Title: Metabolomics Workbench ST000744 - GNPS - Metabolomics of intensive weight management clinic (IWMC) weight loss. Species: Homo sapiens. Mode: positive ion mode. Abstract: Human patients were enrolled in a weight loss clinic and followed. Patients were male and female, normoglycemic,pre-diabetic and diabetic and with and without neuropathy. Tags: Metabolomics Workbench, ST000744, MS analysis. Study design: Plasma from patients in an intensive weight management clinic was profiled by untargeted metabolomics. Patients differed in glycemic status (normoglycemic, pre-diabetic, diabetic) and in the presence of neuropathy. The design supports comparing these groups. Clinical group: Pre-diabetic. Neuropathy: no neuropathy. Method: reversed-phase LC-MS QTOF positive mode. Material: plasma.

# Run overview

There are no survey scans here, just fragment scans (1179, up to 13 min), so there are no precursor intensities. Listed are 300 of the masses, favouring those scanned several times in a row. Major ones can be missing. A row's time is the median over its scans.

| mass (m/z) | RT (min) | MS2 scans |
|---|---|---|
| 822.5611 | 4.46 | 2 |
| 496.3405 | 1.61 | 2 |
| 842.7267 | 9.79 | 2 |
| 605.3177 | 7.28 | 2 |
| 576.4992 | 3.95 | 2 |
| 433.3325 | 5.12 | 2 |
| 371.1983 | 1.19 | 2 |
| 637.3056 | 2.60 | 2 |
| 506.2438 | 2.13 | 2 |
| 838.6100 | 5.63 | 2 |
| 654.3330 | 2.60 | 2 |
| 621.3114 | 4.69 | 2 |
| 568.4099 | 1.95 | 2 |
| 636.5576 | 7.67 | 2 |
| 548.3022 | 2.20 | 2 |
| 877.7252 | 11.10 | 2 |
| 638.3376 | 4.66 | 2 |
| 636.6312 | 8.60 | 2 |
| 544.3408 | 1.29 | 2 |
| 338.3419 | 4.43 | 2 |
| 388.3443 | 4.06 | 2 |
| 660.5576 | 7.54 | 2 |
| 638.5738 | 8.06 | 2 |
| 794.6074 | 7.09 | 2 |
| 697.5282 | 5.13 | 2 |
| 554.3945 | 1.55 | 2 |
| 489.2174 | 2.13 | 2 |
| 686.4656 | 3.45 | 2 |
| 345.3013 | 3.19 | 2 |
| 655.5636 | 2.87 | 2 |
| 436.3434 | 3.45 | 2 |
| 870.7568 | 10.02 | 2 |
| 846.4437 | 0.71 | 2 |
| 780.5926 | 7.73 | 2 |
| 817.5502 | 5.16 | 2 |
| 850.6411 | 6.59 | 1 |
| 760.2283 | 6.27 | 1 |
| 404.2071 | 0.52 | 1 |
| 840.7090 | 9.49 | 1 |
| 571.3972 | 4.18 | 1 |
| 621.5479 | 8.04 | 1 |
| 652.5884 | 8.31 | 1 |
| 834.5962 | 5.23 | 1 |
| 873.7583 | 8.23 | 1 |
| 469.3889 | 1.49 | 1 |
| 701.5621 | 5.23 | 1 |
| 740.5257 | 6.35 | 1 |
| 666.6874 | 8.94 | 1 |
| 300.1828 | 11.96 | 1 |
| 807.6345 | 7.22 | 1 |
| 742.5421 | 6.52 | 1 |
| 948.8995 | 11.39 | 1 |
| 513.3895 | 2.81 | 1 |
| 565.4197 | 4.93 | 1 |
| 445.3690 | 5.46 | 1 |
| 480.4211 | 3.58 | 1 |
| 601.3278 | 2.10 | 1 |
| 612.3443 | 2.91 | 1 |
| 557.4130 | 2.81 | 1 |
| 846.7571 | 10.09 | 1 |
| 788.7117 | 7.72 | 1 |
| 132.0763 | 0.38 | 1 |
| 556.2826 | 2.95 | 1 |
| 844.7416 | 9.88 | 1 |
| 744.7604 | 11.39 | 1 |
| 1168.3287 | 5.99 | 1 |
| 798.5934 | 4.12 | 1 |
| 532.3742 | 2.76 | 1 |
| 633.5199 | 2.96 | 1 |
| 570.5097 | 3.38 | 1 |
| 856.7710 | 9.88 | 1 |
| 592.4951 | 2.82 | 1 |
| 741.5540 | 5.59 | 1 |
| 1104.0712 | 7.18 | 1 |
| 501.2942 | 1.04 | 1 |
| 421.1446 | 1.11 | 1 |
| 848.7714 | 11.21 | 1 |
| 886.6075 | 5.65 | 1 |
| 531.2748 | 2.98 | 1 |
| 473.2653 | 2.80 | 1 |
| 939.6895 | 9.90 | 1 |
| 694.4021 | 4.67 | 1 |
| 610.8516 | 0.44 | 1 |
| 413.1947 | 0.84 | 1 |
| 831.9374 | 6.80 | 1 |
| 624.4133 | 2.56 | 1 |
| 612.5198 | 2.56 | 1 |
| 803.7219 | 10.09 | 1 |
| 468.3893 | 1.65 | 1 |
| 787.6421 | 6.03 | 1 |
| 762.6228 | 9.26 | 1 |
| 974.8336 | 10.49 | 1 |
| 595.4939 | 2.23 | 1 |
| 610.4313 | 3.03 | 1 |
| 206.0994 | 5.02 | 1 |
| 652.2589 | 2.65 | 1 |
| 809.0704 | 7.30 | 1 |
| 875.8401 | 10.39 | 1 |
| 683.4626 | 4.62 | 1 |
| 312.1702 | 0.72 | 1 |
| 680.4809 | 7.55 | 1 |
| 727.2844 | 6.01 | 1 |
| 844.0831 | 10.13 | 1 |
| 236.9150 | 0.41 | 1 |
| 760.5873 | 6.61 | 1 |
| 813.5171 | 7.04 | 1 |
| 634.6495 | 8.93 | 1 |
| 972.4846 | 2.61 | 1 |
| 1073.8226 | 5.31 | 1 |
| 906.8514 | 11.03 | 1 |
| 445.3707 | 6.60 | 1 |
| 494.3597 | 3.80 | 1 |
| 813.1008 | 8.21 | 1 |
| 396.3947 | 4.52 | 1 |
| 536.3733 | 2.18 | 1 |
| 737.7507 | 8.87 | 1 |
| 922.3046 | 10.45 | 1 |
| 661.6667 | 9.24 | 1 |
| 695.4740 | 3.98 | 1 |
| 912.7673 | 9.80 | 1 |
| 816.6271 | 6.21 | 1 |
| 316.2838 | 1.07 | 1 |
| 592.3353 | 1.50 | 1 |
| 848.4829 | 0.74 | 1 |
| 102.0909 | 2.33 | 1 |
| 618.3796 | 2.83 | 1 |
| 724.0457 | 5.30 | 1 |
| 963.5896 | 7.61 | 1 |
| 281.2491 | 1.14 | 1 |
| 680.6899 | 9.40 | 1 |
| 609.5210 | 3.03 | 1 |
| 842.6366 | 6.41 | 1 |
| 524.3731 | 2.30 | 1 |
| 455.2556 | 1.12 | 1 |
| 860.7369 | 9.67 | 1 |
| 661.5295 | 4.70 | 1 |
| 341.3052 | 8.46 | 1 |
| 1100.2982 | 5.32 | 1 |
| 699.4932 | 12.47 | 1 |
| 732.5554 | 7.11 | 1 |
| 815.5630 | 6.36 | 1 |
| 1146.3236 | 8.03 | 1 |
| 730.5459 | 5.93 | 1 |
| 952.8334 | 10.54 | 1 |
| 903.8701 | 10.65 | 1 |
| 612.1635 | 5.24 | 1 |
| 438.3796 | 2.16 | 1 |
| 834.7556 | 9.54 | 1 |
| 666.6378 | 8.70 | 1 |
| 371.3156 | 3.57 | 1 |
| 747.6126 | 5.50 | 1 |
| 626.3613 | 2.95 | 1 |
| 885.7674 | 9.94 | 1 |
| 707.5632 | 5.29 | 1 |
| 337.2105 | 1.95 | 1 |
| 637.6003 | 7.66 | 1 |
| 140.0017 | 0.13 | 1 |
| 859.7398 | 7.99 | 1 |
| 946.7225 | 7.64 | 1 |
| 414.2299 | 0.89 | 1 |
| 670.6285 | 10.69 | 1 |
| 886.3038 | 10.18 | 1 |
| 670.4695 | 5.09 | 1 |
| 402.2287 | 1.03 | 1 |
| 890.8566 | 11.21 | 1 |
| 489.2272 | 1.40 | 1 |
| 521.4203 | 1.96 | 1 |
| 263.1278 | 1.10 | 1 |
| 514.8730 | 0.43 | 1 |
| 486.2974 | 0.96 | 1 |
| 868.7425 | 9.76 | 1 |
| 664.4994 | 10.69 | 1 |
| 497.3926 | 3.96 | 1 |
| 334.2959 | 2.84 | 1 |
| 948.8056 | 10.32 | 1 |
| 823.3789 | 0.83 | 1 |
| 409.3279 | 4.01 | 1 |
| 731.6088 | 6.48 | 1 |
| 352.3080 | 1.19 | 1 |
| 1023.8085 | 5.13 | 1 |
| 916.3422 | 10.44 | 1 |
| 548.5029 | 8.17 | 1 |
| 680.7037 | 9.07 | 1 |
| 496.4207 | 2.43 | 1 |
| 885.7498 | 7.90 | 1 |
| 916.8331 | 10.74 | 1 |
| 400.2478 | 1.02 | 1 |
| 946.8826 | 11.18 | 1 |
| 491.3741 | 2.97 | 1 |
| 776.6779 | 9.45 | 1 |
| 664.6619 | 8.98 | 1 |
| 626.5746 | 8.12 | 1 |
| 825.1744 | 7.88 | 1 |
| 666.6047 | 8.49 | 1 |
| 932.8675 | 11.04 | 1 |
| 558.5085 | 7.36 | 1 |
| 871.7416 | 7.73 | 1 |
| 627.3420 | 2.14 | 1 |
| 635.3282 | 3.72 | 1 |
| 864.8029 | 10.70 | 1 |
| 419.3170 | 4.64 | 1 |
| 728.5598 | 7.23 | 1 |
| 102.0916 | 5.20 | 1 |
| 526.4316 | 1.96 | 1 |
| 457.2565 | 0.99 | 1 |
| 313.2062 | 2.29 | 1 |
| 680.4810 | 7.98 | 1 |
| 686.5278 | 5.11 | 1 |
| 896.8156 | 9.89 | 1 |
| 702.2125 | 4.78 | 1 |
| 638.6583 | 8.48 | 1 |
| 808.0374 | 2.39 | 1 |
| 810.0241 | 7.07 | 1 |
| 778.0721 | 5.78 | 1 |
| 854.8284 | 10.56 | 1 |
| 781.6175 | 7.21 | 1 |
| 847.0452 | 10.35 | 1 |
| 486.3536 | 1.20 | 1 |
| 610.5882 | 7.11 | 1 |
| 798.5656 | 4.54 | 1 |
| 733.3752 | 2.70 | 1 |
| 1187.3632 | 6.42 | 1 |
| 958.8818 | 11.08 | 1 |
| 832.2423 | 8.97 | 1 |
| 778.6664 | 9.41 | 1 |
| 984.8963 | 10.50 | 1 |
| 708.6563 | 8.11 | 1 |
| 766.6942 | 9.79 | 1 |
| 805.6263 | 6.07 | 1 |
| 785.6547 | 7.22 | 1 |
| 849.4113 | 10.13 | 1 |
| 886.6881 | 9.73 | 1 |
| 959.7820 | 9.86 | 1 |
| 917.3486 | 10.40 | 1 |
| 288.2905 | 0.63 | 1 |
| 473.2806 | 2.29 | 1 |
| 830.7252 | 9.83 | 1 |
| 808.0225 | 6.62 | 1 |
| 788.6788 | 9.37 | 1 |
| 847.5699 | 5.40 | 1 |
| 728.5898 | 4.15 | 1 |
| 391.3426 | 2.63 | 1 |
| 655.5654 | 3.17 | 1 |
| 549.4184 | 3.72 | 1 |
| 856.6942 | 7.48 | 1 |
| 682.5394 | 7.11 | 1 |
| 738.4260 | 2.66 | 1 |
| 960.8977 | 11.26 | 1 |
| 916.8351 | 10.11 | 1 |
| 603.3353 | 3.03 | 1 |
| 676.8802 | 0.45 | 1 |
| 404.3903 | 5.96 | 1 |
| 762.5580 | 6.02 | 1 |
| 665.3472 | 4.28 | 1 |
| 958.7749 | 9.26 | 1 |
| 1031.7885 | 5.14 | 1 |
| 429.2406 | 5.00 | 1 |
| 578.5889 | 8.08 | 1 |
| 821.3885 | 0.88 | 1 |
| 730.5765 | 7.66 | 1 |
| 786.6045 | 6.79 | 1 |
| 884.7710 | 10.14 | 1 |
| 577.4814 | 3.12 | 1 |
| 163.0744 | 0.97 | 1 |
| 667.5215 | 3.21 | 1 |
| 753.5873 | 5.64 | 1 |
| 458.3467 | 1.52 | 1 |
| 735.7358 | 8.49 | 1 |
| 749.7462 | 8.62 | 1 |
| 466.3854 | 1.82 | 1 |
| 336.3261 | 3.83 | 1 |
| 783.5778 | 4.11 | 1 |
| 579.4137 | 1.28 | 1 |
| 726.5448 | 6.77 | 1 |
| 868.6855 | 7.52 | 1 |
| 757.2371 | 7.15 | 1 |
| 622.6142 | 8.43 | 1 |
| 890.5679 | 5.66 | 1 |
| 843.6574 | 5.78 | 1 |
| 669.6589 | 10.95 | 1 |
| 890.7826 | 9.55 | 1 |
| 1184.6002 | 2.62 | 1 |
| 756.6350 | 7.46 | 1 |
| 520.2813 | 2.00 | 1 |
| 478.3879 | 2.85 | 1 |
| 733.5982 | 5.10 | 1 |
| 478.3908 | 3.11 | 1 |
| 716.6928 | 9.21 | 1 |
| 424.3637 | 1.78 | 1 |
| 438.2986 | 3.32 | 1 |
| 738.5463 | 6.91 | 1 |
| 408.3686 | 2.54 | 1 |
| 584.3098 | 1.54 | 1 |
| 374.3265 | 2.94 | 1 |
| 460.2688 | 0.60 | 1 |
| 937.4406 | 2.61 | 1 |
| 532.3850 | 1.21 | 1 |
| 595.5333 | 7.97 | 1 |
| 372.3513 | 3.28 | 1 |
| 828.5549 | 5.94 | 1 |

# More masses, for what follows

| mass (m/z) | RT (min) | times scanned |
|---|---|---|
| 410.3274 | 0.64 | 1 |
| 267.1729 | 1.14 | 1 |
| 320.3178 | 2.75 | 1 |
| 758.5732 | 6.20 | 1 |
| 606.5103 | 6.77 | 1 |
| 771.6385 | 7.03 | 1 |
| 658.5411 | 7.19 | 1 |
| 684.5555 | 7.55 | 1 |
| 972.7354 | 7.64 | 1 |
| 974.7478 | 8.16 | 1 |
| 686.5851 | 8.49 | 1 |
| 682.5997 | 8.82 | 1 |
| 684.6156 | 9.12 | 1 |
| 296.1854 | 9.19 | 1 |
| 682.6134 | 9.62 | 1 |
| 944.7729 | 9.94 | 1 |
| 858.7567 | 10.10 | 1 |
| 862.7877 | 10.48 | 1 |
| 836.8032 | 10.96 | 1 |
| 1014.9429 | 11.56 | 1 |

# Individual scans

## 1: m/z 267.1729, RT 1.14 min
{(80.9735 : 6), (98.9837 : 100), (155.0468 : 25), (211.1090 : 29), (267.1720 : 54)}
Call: [M+H]+ of C12H27O4P: Tributyl phosphate, CCCCOP(=O)(OCCCC)OCCCC. Estimated probability 0.92. Class: Organic phosphoric acids and derivatives.
Annotated peaks:
- 267.1720: precursor
- 211.1090: C8H20O4P+ from *OP(=O)(OCCCC)OCCCC
- 155.0468: C4H12O4P+
- 98.9837: H4O4P+
- 80.9735: H2O3P+
Ranked candidates for C12H27O4P [M+H]+:
- 92% Tributyl phosphate, CCCCOP(=O)(OCCCC)OCCCC
- 8% other

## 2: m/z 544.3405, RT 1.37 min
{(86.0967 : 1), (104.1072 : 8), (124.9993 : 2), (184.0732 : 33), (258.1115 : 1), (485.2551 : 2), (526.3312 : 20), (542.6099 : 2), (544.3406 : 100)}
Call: Fragments are those of a lysophosphatidylcholine. Mass fits LPC 20:4, C28H50NO7P, as [M+H]+.
Annotated peaks:
- 544.3406: precursor
- 526.3312: C28H49NO6P+ (loss of H2O)
- 184.0732: C5H15NO4P+
- 124.9993: C2H6O4P+
- 104.1072: C5H14NO+
- 86.0967: C5H12N+

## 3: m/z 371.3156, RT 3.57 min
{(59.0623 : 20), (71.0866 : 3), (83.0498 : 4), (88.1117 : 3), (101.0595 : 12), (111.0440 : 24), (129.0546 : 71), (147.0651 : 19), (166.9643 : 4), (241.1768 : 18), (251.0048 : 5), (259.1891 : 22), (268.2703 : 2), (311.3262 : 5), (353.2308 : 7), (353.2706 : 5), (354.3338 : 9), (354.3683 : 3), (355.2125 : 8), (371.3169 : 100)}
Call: [M+H]+ of C22H42O4; best candidate, uncertain: Di(2-ethylhexyl) adipate, CCCCC(CC)COC(=O)CCCCC(=O)OCC(CC)CCCC. Estimated probability 0.50. Class: Fatty Acyls. A better scan would help confirm this.
Annotated peaks:
- 371.3169: precursor
- 259.1891: C14H27O4+
- 147.0651: C6H11O4+
- 129.0546: C6H9O3+
- 111.0440: C6H7O2+
- 101.0595: C5H9O2+
- 83.0498: C5H7O+
Ranked candidates for C22H42O4 [M+H]+:
- 50% Di(2-ethylhexyl) adipate, CCCCC(CC)COC(=O)CCCCC(=O)OCC(CC)CCCC
- 11% Dioctyl adipate, CCCCCCCCOC(=O)CCCCC(=O)OCCCCCCCC
- 39% other

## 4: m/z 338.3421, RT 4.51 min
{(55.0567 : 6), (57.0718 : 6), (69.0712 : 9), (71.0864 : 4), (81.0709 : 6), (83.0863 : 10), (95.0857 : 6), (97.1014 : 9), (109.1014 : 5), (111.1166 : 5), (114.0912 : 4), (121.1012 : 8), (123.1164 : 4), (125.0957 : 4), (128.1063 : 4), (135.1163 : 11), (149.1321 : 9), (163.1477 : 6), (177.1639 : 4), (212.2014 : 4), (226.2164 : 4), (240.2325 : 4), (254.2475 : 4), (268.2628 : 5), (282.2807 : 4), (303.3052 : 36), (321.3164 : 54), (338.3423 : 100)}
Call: [M+H]+ of FA 22:1 amide, C22H43NO; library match, given at the level the spectrum supports. Class: fatty acid amide.
Annotated peaks:
- 338.3423: precursor
- 321.3164: C22H41O+ (loss of NH3)
- 303.3052: C22H39+ (loss of H2O + NH3)
- 254.2475: C16H32NO+ (loss of C6H12)
- 240.2325: C15H30NO+ (loss of C7H14)
- 226.2164: C14H28NO+
- 212.2014: C13H26NO+
- 177.1639: C13H21+
- 163.1477: C12H19+
- 149.1321: C11H17+
- 135.1163: C10H15+
- 128.1063: C7H14NO+
- 125.0957: C8H13O+
- 123.1164: C9H15+
- 121.1012: C9H13+
- 114.0912: C6H12NO+
- 111.1166: C8H15+
- 109.1014: C8H13+
- 97.1014: C7H13+
- 95.0857: C7H11+
- 83.0863: C6H11+
- 71.0864: C5H11+

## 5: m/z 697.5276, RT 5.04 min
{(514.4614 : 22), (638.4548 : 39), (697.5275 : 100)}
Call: [M+Na]+ of SM 32:1;O2, C37H75N2O6P. Estimated probability 0.96.
Annotated peaks:
- 697.5275: precursor
- 638.4548: C34H66NNaO6P+ (loss of C3H9N)

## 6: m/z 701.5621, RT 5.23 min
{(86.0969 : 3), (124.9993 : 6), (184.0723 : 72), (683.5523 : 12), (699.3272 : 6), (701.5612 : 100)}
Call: Level 3: SM 34:2;O2 | C39H77N2O6P | [M+H]+.
Annotated peaks:
- 701.5612: precursor
- 683.5523: C39H76N2O5P+ (loss of H2O)
- 184.0723: C5H15NO4P+
- 124.9993: C2H6O4P+

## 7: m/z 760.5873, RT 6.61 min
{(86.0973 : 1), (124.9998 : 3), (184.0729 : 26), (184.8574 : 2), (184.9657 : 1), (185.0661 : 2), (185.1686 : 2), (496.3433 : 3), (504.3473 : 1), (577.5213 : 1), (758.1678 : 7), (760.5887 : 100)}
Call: PC 34:1, C42H82NO8P, [M+H]+; phosphatidylcholine by its class-specific fragments.
Annotated peaks:
- 760.5887: precursor
- 504.3473: C26H51NO6P+
- 184.0729: C5H15NO4P+
- 124.9998: C2H6O4P+
- 86.0973: C5H12N+

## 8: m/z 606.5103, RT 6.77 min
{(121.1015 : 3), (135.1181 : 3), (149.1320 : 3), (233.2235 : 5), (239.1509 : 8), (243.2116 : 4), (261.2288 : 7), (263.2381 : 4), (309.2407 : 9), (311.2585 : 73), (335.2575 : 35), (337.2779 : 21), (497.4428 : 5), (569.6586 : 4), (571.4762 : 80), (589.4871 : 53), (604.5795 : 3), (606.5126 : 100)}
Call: Lipid: DG 16:1_18:3 (C37H64O5, [M+NH4]+).
Annotated peaks:
- 606.5126: precursor
- 335.2575: C21H35O3+
- 311.2585: C19H35O3+
- 309.2407: C19H33O3+
- 263.2381: C18H31O+
- 243.2116: C18H27+
- 239.1509: C13H21NO3+•
- 149.1320: C11H17+

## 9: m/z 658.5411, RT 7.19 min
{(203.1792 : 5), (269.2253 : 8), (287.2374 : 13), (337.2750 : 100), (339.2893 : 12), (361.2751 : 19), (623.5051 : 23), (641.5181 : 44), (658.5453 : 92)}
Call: Lipid: DG 18:2_20:4 (C41H68O5, [M+NH4]+).
Annotated peaks:
- 658.5453: precursor
- 623.5051: C41H67O4+ (loss of H2O + NH3)
- 361.2751: C23H37O3+
- 339.2893: C21H39O3+
- 337.2750: C21H37O3+
- 287.2374: C20H31O+
- 269.2253: C20H29+
- 203.1792: C15H23+

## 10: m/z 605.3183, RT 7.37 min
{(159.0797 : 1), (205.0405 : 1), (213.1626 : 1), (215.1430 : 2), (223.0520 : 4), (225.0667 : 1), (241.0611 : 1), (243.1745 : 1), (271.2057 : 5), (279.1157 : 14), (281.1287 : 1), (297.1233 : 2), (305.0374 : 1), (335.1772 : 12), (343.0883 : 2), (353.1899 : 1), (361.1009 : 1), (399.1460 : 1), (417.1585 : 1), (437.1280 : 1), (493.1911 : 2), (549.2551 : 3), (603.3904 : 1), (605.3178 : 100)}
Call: Tentative: Bis (2,4-di-tert-butylphenyl) pentaerythritol diphosphite (C33H50O6P2, [M+H]+), c1cc(OP2OCC3(COP(Oc4ccc(C(C)(C)C)cc4C(C)(C)C)OC3)CO2)c(C(C)(C)C)cc1C(C)(C)C, or a close isomer.
Annotated peaks:
- 605.3178: precursor
- 335.1772: C19H28O3P+
- 271.2057: C19H27O+
- 243.1745: C17H23O+
- 223.0520: C11H12O3P+
- 215.1430: C15H19O+
- 213.1626: C16H21+
- 159.0797: C11H11O+

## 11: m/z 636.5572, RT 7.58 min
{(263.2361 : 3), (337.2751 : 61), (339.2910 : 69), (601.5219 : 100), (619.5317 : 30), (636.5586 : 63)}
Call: Level 3: DG 18:1_18:2 | C39H70O5 | [M+NH4]+.
Annotated peaks:
- 636.5586: precursor
- 619.5317: C39H71O5+ (loss of NH3)
- 601.5219: C39H69O4+ (loss of H2O + NH3)
- 339.2910: C21H39O3+
- 337.2751: C21H37O3+

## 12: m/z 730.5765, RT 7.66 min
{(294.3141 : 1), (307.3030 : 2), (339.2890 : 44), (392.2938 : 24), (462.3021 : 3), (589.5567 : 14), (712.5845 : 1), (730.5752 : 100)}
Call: A weak lead: PE O-36:2, C41H80NO7P, [M+H]+. Estimated probability 0.55.
Annotated peaks:
- 730.5752: precursor
- 589.5567: C39H73O3+
- 339.2890: C21H39O3+

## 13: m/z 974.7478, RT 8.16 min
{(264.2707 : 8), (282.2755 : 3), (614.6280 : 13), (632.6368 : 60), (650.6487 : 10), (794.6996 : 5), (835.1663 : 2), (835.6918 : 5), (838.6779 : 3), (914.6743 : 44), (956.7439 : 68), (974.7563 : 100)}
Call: Likely the lipid Hex2Cer 42:1;O2 (C54H103NO13, [M+H]+). Estimated probability 0.76.
Annotated peaks:
- 974.7563: precursor
- 956.7439: C54H102NO12+ (loss of H2O)
- 838.6779: C49H92NO9+
- 794.6996: C52H92NO4+
- 632.6368: C42H82NO2+

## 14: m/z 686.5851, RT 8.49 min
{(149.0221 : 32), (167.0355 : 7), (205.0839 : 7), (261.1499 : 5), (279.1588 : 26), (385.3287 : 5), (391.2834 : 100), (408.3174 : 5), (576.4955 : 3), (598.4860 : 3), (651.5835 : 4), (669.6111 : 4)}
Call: Likely the lipid Cer 42:2;O2 (C42H81NO3, [M+K]+). This ion alone may not settle the call. Estimated probability 0.81.

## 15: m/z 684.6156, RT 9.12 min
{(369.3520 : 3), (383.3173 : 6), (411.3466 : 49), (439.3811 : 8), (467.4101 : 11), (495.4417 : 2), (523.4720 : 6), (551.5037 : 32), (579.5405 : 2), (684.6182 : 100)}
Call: [M+NH4]+ of TG 38:0, C41H78O6 (rule-based lipid annotation).
Annotated peaks:
- 684.6182: precursor
- 551.5037: C35H67O4+
- 523.4720: C33H63O4+
- 495.4417: C31H59O4+
- 467.4101: C29H55O4+
- 411.3466: C25H47O4+
- 383.3173: C23H43O4+
- 369.3520: C27H45+

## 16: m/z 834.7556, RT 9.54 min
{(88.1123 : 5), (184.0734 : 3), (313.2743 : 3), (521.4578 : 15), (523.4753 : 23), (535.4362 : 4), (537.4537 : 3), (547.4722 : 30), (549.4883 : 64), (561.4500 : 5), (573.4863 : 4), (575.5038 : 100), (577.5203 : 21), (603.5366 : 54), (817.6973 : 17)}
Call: Lipid: TG 49:2 (C52H96O6, [M+NH4]+). Only the total of carbons and double bonds is known.
Annotated peaks:
- 603.5366: C39H71O4+
- 577.5203: C37H69O4+
- 575.5038: C37H67O4+
- 549.4883: C35H65O4+
- 547.4722: C35H63O4+
- 521.4578: C33H61O4+
- 88.1123: C5H14N+

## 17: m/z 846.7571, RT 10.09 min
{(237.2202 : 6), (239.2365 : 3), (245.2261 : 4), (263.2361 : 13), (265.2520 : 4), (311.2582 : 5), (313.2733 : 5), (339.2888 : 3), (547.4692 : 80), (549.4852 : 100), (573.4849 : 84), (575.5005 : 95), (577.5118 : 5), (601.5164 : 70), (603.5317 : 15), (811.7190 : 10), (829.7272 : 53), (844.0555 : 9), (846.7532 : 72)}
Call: Level 3: TG 50:3 | C53H96O6 | [M+NH4]+.
Annotated peaks:
- 846.7532: precursor
- 829.7272: C53H97O6+ (loss of NH3)
- 811.7190: C53H95O5+ (loss of H2O + NH3)
- 603.5317: C39H71O4+
- 601.5164: C39H69O4+
- 575.5005: C37H67O4+
- 573.4849: C37H65O4+
- 549.4852: C35H65O4+
- 547.4692: C35H63O4+
- 313.2733: C19H37O3+
- 311.2582: C19H35O3+
- 265.2520: C18H33O+
- 263.2361: C18H31O+
- 237.2202: C16H29O+

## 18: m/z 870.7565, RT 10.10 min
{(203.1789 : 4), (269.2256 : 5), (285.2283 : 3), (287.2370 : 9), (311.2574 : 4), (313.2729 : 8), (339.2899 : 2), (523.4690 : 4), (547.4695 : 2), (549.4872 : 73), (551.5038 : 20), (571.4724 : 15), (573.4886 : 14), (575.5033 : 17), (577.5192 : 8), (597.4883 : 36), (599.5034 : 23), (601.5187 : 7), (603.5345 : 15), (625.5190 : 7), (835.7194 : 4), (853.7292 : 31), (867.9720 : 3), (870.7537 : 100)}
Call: Lipid: TG 52:5 (C55H96O6, [M+NH4]+).
Annotated peaks:
- 870.7537: precursor
- 853.7292: C55H97O6+ (loss of NH3)
- 835.7194: C55H95O5+ (loss of H2O + NH3)
- 625.5190: C41H69O4+
- 603.5345: C39H71O4+
- 601.5187: C39H69O4+
- 599.5034: C39H67O4+
- 597.4883: C39H65O4+
- 577.5192: C37H69O4+
- 575.5033: C37H67O4+
- 573.4886: C37H65O4+
- 571.4724: C37H63O4+
- 551.5038: C35H67O4+
- 549.4872: C35H65O4+
- 523.4690: C33H63O4+
- 313.2729: C19H37O3+
- 311.2574: C19H35O3+
- 287.2370: C20H31O+
- 269.2256: C20H29+
- 203.1789: C15H23+

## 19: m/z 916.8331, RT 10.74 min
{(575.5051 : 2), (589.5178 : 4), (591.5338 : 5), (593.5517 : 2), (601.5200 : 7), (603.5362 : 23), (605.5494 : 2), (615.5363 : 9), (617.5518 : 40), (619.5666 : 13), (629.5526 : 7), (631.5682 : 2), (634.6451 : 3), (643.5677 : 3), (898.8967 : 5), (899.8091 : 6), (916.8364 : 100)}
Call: Level 3: TG 55:3 | C58H106O6 | [M+NH4]+. Sum composition; the individual chains are not resolved.
Annotated peaks:
- 916.8364: precursor
- 899.8091: C58H107O6+ (loss of NH3)
- 643.5677: C42H75O4+
- 631.5682: C41H75O4+
- 629.5526: C41H73O4+
- 619.5666: C40H75O4+
- 617.5518: C40H73O4+
- 615.5363: C40H71O4+
- 605.5494: C39H73O4+
- 603.5362: C39H71O4+
- 601.5200: C39H69O4+
- 591.5338: C38H71O4+
- 589.5178: C38H69O4+
- 575.5051: C37H67O4+

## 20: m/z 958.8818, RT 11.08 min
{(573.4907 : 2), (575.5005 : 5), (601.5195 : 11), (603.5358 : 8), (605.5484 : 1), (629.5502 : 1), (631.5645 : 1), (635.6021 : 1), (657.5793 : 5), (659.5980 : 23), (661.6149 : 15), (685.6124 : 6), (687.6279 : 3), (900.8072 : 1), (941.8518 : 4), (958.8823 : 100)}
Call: triacylglycerol; TG 58:3; C61H112O6; [M+NH4]+. Only the total of carbons and double bonds is known.
Annotated peaks:
- 958.8823: precursor
- 941.8518: C61H113O6+ (loss of NH3)
- 687.6279: C45H83O4+
- 685.6124: C45H81O4+
- 661.6149: C43H81O4+
- 659.5980: C43H79O4+
- 657.5793: C43H77O4+
- 631.5645: C41H75O4+
- 629.5502: C41H73O4+
- 603.5358: C39H71O4+
- 601.5195: C39H69O4+
- 575.5005: C37H67O4+
- 573.4907: C37H65O4+

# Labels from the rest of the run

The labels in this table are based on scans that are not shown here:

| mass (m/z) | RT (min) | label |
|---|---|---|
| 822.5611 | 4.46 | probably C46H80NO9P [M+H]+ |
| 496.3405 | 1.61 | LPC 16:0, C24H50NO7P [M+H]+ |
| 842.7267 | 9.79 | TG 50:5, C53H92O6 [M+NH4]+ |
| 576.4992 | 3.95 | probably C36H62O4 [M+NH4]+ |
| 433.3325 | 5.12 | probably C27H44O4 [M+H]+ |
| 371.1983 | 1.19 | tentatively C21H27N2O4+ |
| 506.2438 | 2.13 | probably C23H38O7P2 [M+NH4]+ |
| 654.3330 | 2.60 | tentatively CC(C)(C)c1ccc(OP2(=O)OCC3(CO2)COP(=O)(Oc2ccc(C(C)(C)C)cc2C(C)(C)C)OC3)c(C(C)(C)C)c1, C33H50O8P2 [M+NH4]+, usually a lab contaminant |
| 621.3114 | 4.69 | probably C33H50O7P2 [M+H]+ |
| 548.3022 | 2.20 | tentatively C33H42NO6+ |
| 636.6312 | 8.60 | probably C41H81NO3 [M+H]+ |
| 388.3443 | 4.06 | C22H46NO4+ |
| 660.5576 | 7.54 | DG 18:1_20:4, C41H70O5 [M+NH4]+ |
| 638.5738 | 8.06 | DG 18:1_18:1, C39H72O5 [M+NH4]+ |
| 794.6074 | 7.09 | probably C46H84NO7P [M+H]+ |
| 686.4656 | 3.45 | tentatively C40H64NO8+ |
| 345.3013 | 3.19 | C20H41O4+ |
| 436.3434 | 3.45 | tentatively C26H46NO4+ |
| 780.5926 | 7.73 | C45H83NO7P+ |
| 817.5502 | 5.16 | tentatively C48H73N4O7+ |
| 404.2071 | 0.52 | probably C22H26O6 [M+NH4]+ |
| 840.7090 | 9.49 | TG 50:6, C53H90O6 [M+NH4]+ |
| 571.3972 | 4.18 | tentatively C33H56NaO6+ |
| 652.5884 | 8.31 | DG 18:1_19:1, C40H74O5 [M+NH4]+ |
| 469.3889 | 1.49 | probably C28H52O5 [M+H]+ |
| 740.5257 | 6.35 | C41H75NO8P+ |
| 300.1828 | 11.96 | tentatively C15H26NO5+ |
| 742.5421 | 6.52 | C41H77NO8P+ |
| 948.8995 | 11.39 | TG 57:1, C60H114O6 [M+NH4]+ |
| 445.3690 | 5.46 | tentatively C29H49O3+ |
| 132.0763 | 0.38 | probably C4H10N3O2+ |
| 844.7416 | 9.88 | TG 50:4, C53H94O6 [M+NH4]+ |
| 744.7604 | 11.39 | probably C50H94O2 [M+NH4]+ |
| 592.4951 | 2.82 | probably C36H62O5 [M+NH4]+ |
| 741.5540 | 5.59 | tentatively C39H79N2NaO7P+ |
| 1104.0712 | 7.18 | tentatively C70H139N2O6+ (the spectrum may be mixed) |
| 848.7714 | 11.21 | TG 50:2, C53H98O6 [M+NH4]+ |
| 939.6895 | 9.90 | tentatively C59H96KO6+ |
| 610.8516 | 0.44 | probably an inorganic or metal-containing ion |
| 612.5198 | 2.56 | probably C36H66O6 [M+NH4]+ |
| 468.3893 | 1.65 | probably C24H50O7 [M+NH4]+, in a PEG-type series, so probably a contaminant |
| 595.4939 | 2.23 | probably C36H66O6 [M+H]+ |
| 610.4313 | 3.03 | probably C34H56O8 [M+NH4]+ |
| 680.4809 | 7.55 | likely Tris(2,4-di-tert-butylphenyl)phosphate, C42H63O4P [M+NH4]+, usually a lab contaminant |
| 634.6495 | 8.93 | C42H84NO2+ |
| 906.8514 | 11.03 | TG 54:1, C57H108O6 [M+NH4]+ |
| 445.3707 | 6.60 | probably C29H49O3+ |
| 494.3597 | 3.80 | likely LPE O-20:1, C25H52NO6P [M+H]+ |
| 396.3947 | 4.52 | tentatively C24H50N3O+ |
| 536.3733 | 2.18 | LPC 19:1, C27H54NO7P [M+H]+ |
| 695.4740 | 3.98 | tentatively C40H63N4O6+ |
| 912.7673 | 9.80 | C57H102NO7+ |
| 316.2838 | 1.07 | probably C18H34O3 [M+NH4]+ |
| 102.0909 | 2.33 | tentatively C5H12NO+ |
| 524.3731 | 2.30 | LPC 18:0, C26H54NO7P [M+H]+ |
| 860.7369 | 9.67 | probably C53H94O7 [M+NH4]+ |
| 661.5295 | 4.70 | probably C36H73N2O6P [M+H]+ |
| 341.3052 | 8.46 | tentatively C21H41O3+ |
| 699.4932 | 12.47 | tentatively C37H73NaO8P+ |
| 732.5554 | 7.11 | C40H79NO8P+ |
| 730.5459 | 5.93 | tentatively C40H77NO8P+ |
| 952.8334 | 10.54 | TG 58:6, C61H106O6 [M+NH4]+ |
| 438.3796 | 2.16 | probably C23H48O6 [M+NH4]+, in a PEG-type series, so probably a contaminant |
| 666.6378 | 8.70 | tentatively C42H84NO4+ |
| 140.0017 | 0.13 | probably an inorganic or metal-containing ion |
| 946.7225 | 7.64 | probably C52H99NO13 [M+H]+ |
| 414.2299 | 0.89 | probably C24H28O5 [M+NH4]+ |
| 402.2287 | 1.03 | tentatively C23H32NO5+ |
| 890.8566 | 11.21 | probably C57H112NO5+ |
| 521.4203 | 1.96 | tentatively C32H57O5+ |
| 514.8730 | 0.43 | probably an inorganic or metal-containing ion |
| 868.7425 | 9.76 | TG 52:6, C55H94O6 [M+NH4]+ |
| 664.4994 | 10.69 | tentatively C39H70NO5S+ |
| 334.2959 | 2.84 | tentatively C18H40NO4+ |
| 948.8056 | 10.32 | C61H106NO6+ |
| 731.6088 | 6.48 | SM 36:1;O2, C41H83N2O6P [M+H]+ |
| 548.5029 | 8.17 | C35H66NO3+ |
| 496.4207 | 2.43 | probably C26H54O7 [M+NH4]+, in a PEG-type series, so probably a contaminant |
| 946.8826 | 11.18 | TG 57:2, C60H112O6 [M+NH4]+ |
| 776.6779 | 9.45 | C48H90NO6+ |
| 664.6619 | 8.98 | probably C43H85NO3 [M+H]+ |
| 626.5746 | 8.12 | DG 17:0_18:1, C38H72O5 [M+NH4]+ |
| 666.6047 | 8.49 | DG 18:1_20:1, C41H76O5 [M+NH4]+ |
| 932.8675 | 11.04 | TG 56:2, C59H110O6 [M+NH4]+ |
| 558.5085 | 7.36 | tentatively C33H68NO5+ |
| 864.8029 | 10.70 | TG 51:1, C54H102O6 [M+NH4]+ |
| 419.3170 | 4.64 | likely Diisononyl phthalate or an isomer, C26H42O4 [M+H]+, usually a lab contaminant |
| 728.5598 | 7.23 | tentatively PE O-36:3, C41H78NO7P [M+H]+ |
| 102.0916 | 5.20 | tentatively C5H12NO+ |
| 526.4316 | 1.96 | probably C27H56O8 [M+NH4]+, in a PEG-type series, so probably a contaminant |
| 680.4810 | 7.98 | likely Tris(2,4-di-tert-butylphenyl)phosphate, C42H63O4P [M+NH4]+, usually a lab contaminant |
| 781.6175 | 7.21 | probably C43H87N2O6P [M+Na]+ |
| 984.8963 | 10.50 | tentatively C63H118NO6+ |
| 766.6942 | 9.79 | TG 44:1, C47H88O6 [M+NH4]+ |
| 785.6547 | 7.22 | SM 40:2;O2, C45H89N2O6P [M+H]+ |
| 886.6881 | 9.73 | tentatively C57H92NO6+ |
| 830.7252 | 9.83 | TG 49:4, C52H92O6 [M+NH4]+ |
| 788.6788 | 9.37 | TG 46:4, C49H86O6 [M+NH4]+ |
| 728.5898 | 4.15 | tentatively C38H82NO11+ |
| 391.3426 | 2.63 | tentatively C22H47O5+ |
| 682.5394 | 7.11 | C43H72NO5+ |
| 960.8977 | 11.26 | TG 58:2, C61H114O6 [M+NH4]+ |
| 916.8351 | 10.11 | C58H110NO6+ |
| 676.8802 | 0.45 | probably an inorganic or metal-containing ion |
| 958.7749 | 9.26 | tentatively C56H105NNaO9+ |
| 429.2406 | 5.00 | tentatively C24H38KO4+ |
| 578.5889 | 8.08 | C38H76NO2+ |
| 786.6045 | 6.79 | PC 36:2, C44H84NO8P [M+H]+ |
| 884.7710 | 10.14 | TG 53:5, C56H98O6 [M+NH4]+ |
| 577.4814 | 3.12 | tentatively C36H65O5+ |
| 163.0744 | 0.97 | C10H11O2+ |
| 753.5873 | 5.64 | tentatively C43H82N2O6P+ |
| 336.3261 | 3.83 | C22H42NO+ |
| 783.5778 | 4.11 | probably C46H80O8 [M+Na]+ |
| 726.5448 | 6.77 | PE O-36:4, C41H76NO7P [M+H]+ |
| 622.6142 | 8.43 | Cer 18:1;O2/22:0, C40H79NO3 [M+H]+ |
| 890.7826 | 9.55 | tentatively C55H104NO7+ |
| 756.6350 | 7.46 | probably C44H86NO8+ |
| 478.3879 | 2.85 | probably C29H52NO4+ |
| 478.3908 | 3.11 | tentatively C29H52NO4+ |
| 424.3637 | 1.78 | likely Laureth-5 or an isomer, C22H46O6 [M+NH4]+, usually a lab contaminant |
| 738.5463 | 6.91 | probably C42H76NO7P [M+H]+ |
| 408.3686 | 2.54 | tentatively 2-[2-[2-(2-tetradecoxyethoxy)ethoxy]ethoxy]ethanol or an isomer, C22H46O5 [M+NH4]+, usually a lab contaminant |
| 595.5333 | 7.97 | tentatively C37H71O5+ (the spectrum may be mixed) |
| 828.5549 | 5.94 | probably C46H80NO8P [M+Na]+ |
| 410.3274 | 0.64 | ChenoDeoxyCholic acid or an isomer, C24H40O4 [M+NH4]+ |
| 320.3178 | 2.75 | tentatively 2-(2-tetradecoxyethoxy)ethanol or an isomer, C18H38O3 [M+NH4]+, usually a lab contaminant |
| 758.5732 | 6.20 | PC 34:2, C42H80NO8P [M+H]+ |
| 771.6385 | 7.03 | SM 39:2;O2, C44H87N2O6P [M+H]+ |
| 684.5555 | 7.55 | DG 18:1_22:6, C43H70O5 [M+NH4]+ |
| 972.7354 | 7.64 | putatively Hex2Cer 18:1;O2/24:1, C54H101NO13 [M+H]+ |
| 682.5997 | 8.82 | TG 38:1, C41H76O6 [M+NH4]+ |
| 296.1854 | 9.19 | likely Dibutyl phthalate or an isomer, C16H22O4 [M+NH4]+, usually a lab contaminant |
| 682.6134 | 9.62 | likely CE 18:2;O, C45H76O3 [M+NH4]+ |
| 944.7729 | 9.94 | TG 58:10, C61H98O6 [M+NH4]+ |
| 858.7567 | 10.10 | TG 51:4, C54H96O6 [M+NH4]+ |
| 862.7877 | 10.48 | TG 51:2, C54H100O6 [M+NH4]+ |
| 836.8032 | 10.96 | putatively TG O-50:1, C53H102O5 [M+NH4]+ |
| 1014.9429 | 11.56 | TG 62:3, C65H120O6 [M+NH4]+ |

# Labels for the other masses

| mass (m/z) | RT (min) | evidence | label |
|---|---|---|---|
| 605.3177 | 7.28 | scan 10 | tentatively Bis (2,4-di-tert-butylphenyl) pentaerythritol diphosphite or an isomer, C33H50O6P2 [M+H]+, usually a lab contaminant |
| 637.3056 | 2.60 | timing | probably [M+H]+ of the molecule that gives 654.3330 (C33H50O8P2), usually a lab contaminant |
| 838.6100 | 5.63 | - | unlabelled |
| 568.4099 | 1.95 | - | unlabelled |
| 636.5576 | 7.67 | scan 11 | DG 18:1_18:2, C39H70O5 [M+NH4]+ |
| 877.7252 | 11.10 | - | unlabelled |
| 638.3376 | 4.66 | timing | probably [M+NH4]+ of the molecule that gives 621.3114 (C33H50O7P2) |
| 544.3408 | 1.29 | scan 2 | LPC 20:4, C28H50NO7P [M+H]+ |
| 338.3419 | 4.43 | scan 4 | putatively FA 22:1 amide, C22H43NO [M+H]+, usually a lab contaminant |
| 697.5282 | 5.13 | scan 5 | SM 32:1;O2, C37H75N2O6P [M+Na]+ |
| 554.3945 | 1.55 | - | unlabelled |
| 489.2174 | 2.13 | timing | probably [M+H]+ of the molecule that gives 506.2438 (C23H38O7P2) |
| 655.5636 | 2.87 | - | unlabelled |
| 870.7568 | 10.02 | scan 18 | TG 52:5, C55H96O6 [M+NH4]+ |
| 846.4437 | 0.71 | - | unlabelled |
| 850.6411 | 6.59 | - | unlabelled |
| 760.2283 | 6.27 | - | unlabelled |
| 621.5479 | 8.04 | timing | probably [M+H]+ of the molecule that gives 638.5738 (DG 18:1_18:1) |
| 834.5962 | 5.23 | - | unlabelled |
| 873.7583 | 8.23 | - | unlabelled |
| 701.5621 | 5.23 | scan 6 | SM 34:2;O2, C39H77N2O6P [M+H]+ |
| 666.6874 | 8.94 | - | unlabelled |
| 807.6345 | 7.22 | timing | probably [M+Na]+ of the molecule that gives 785.6547 (SM 40:2;O2) |
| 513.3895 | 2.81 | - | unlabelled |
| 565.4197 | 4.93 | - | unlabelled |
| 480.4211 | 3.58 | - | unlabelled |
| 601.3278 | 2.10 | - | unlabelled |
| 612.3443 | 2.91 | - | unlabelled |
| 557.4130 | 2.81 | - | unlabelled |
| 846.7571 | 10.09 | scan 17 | TG 50:3, C53H96O6 [M+NH4]+ |
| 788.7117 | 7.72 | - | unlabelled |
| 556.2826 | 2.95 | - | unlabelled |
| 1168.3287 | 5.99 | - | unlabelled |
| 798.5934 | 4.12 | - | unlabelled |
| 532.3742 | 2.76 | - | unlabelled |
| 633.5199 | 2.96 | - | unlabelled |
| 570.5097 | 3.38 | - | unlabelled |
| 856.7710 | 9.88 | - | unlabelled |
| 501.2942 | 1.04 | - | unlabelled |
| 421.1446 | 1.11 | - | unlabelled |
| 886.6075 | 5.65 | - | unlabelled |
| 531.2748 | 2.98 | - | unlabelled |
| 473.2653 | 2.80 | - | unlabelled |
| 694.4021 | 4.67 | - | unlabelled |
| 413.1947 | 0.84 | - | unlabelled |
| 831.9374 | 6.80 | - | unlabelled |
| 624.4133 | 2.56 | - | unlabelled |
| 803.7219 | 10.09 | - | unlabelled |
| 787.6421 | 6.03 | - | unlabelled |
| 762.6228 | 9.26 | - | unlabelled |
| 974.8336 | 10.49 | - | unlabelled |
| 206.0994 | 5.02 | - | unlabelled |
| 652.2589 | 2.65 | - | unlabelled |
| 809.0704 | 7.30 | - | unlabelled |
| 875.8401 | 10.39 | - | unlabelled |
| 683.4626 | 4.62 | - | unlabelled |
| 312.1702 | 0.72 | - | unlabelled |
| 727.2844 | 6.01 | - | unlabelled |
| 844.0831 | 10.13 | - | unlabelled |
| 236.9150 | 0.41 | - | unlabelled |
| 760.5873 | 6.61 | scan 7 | PC 34:1, C42H82NO8P [M+H]+ |
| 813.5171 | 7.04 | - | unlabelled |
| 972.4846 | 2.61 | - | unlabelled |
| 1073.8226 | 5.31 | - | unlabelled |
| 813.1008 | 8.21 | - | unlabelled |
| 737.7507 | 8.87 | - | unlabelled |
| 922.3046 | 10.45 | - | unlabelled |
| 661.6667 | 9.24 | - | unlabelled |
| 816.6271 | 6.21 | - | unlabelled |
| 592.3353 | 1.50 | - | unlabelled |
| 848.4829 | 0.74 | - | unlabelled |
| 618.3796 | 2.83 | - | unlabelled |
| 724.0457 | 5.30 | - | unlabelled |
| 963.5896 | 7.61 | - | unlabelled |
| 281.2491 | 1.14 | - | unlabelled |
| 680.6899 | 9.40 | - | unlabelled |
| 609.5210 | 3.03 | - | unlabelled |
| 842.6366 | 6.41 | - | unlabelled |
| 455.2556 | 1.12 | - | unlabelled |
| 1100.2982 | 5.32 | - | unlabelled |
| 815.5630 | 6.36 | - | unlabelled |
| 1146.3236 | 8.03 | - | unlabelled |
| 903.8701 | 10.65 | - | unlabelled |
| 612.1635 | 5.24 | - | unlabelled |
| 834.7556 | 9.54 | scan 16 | TG 49:2, C52H96O6 [M+NH4]+ |
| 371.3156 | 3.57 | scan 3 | tentatively Di(2-ethylhexyl) adipate, C22H42O4 [M+H]+, usually a lab contaminant |
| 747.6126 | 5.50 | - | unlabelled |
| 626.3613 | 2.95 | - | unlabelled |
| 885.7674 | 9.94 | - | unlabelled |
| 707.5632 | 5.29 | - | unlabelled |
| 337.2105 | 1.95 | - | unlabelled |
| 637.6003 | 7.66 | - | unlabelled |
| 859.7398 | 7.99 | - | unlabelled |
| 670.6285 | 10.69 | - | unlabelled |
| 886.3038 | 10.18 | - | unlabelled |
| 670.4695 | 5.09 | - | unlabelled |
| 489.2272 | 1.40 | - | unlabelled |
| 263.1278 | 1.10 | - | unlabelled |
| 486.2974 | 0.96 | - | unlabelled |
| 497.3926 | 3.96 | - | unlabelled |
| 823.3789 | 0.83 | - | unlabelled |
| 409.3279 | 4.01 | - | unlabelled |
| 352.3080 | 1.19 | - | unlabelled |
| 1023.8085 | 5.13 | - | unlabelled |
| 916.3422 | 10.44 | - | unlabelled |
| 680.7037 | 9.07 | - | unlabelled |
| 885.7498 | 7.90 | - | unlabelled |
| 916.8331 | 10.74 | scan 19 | TG 55:3, C58H106O6 [M+NH4]+ |
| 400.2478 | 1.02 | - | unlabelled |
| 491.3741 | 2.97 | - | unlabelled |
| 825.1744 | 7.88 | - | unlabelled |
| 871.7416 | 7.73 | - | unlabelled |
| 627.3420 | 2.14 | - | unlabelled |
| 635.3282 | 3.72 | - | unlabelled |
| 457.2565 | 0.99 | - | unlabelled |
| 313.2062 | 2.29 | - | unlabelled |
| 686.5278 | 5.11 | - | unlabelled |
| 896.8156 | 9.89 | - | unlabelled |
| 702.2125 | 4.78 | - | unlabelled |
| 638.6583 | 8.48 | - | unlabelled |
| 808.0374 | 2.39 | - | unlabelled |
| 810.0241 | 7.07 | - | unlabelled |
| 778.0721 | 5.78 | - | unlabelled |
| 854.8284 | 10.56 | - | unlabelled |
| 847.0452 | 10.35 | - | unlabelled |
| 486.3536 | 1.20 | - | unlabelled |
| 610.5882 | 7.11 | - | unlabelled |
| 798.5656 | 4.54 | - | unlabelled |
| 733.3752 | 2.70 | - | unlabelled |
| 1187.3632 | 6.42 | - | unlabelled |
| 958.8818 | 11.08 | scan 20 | TG 58:3, C61H112O6 [M+NH4]+ |
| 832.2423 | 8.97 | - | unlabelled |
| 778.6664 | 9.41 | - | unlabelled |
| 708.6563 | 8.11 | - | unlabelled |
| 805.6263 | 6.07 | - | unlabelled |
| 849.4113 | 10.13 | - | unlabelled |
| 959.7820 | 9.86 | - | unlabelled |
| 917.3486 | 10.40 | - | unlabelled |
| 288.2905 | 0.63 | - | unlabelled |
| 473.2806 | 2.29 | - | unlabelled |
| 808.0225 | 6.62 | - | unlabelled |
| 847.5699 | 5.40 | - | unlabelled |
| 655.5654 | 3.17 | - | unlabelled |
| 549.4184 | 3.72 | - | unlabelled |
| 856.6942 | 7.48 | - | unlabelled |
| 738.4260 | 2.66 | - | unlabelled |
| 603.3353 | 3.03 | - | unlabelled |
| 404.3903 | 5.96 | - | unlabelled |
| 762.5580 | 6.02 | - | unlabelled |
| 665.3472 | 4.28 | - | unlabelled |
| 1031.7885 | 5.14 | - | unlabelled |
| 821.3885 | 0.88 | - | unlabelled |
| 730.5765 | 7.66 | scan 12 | tentatively PE O-36:2, C41H80NO7P [M+H]+ |
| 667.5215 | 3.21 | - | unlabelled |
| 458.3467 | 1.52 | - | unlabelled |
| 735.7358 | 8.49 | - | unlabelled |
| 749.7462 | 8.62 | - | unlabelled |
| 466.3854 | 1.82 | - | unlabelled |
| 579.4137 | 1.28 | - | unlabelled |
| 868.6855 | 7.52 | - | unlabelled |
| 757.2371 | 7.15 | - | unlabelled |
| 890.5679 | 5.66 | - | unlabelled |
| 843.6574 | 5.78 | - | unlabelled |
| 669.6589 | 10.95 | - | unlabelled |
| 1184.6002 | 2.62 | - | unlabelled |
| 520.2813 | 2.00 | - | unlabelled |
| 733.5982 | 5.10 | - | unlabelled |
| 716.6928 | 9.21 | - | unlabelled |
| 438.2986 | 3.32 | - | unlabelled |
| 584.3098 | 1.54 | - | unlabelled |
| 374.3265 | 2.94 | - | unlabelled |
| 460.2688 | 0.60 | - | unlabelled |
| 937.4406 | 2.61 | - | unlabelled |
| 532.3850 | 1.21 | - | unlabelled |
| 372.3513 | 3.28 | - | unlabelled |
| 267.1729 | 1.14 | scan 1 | Tributyl phosphate, C12H27O4P [M+H]+, usually a lab contaminant |
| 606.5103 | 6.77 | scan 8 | DG 16:1_18:3, C37H64O5 [M+NH4]+ |
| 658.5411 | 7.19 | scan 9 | DG 18:2_20:4, C41H68O5 [M+NH4]+ |
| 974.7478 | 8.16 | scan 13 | likely Hex2Cer 42:1;O2, C54H103NO13 [M+H]+ |
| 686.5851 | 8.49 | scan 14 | likely Cer 42:2;O2, C42H81NO3 [M+K]+ |
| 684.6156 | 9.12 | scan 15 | TG 38:0, C41H78O6 [M+NH4]+ |

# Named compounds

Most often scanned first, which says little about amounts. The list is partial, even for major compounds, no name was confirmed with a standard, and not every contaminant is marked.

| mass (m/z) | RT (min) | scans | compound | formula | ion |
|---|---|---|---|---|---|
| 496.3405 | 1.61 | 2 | LPC 16:0 | C24H50NO7P | [M+H]+ |
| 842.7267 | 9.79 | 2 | TG 50:5 | C53H92O6 | [M+NH4]+ |
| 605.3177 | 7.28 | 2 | tentatively Bis (2,4-di-tert-butylphenyl) pentaerythritol diphosphite or an isomer, usually a lab contaminant | C33H50O6P2 | [M+H]+ |
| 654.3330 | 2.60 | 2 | tentatively CC(C)(C)c1ccc(OP2(=O)OCC3(CO2)COP(=O)(Oc2ccc(C(C)(C)C)cc2C(C)(C)C)OC3)c(C(C)(C)C)c1, usually a lab contaminant | C33H50O8P2 | [M+NH4]+ |
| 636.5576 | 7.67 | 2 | DG 18:1_18:2 | C39H70O5 | [M+NH4]+ |
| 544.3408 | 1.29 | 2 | LPC 20:4 | C28H50NO7P | [M+H]+ |
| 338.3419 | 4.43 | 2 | putatively FA 22:1 amide, usually a lab contaminant | C22H43NO | [M+H]+ |
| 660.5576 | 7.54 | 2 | DG 18:1_20:4 | C41H70O5 | [M+NH4]+ |
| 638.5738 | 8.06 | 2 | DG 18:1_18:1 | C39H72O5 | [M+NH4]+ |
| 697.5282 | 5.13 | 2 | SM 32:1;O2 | C37H75N2O6P | [M+Na]+ |
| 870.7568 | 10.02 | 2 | TG 52:5 | C55H96O6 | [M+NH4]+ |
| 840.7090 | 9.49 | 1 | TG 50:6 | C53H90O6 | [M+NH4]+ |
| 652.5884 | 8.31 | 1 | DG 18:1_19:1 | C40H74O5 | [M+NH4]+ |
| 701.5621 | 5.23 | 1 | SM 34:2;O2 | C39H77N2O6P | [M+H]+ |
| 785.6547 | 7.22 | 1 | SM 40:2;O2 | C45H89N2O6P | [M+H]+ |
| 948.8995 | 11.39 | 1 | TG 57:1 | C60H114O6 | [M+NH4]+ |
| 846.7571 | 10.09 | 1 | TG 50:3 | C53H96O6 | [M+NH4]+ |
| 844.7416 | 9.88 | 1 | TG 50:4 | C53H94O6 | [M+NH4]+ |
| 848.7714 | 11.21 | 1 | TG 50:2 | C53H98O6 | [M+NH4]+ |
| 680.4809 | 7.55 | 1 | likely Tris(2,4-di-tert-butylphenyl)phosphate, usually a lab contaminant | C42H63O4P | [M+NH4]+ |
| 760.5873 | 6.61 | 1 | PC 34:1 | C42H82NO8P | [M+H]+ |
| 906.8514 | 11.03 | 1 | TG 54:1 | C57H108O6 | [M+NH4]+ |
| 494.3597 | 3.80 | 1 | likely LPE O-20:1 | C25H52NO6P | [M+H]+ |
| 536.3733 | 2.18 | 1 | LPC 19:1 | C27H54NO7P | [M+H]+ |
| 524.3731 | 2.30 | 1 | LPC 18:0 | C26H54NO7P | [M+H]+ |
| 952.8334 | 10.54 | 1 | TG 58:6 | C61H106O6 | [M+NH4]+ |
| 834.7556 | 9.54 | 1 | TG 49:2 | C52H96O6 | [M+NH4]+ |
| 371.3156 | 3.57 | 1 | tentatively Di(2-ethylhexyl) adipate, usually a lab contaminant | C22H42O4 | [M+H]+ |
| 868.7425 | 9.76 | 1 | TG 52:6 | C55H94O6 | [M+NH4]+ |
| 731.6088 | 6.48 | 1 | SM 36:1;O2 | C41H83N2O6P | [M+H]+ |
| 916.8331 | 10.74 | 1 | TG 55:3 | C58H106O6 | [M+NH4]+ |
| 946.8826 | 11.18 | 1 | TG 57:2 | C60H112O6 | [M+NH4]+ |
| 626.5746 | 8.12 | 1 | DG 17:0_18:1 | C38H72O5 | [M+NH4]+ |
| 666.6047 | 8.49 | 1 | DG 18:1_20:1 | C41H76O5 | [M+NH4]+ |
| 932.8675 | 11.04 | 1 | TG 56:2 | C59H110O6 | [M+NH4]+ |
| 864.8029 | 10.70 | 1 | TG 51:1 | C54H102O6 | [M+NH4]+ |
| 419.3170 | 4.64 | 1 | likely Diisononyl phthalate or an isomer, usually a lab contaminant | C26H42O4 | [M+H]+ |
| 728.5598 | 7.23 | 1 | tentatively PE O-36:3 | C41H78NO7P | [M+H]+ |
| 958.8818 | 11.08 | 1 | TG 58:3 | C61H112O6 | [M+NH4]+ |
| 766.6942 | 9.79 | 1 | TG 44:1 | C47H88O6 | [M+NH4]+ |
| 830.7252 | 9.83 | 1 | TG 49:4 | C52H92O6 | [M+NH4]+ |
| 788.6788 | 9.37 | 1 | TG 46:4 | C49H86O6 | [M+NH4]+ |
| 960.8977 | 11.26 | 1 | TG 58:2 | C61H114O6 | [M+NH4]+ |
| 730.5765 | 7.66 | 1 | tentatively PE O-36:2 | C41H80NO7P | [M+H]+ |
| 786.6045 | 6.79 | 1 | PC 36:2 | C44H84NO8P | [M+H]+ |
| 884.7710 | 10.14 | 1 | TG 53:5 | C56H98O6 | [M+NH4]+ |
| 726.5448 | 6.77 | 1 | PE O-36:4 | C41H76NO7P | [M+H]+ |
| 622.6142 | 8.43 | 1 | Cer 18:1;O2/22:0 | C40H79NO3 | [M+H]+ |
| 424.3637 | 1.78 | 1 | likely Laureth-5 or an isomer, usually a lab contaminant | C22H46O6 | [M+NH4]+ |
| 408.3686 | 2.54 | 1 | tentatively 2-[2-[2-(2-tetradecoxyethoxy)ethoxy]ethoxy]ethanol or an isomer, usually a lab contaminant | C22H46O5 | [M+NH4]+ |
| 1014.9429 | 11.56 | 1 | TG 62:3 | C65H120O6 | [M+NH4]+ |
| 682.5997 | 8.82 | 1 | TG 38:1 | C41H76O6 | [M+NH4]+ |
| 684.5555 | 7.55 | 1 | DG 18:1_22:6 | C43H70O5 | [M+NH4]+ |
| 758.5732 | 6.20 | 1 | PC 34:2 | C42H80NO8P | [M+H]+ |
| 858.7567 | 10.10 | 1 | TG 51:4 | C54H96O6 | [M+NH4]+ |
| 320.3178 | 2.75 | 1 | tentatively 2-(2-tetradecoxyethoxy)ethanol or an isomer, usually a lab contaminant | C18H38O3 | [M+NH4]+ |
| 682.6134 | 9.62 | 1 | likely CE 18:2;O | C45H76O3 | [M+NH4]+ |
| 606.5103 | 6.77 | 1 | DG 16:1_18:3 | C37H64O5 | [M+NH4]+ |
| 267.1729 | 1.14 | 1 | Tributyl phosphate, usually a lab contaminant | C12H27O4P | [M+H]+ |
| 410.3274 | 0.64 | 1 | ChenoDeoxyCholic acid or an isomer | C24H40O4 | [M+NH4]+ |
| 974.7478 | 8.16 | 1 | likely Hex2Cer 42:1;O2 | C54H103NO13 | [M+H]+ |
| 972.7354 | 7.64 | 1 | putatively Hex2Cer 18:1;O2/24:1 | C54H101NO13 | [M+H]+ |
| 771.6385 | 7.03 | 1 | SM 39:2;O2 | C44H87N2O6P | [M+H]+ |
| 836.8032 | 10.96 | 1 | putatively TG O-50:1 | C53H102O5 | [M+NH4]+ |
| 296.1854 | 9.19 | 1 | likely Dibutyl phthalate or an isomer, usually a lab contaminant | C16H22O4 | [M+NH4]+ |
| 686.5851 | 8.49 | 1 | likely Cer 42:2;O2 | C42H81NO3 | [M+K]+ |
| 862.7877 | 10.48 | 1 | TG 51:2 | C54H100O6 | [M+NH4]+ |
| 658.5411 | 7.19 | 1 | DG 18:2_20:4 | C41H68O5 | [M+NH4]+ |
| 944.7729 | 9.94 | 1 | TG 58:10 | C61H98O6 | [M+NH4]+ |
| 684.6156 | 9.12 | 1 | TG 38:0 | C41H78O6 | [M+NH4]+ |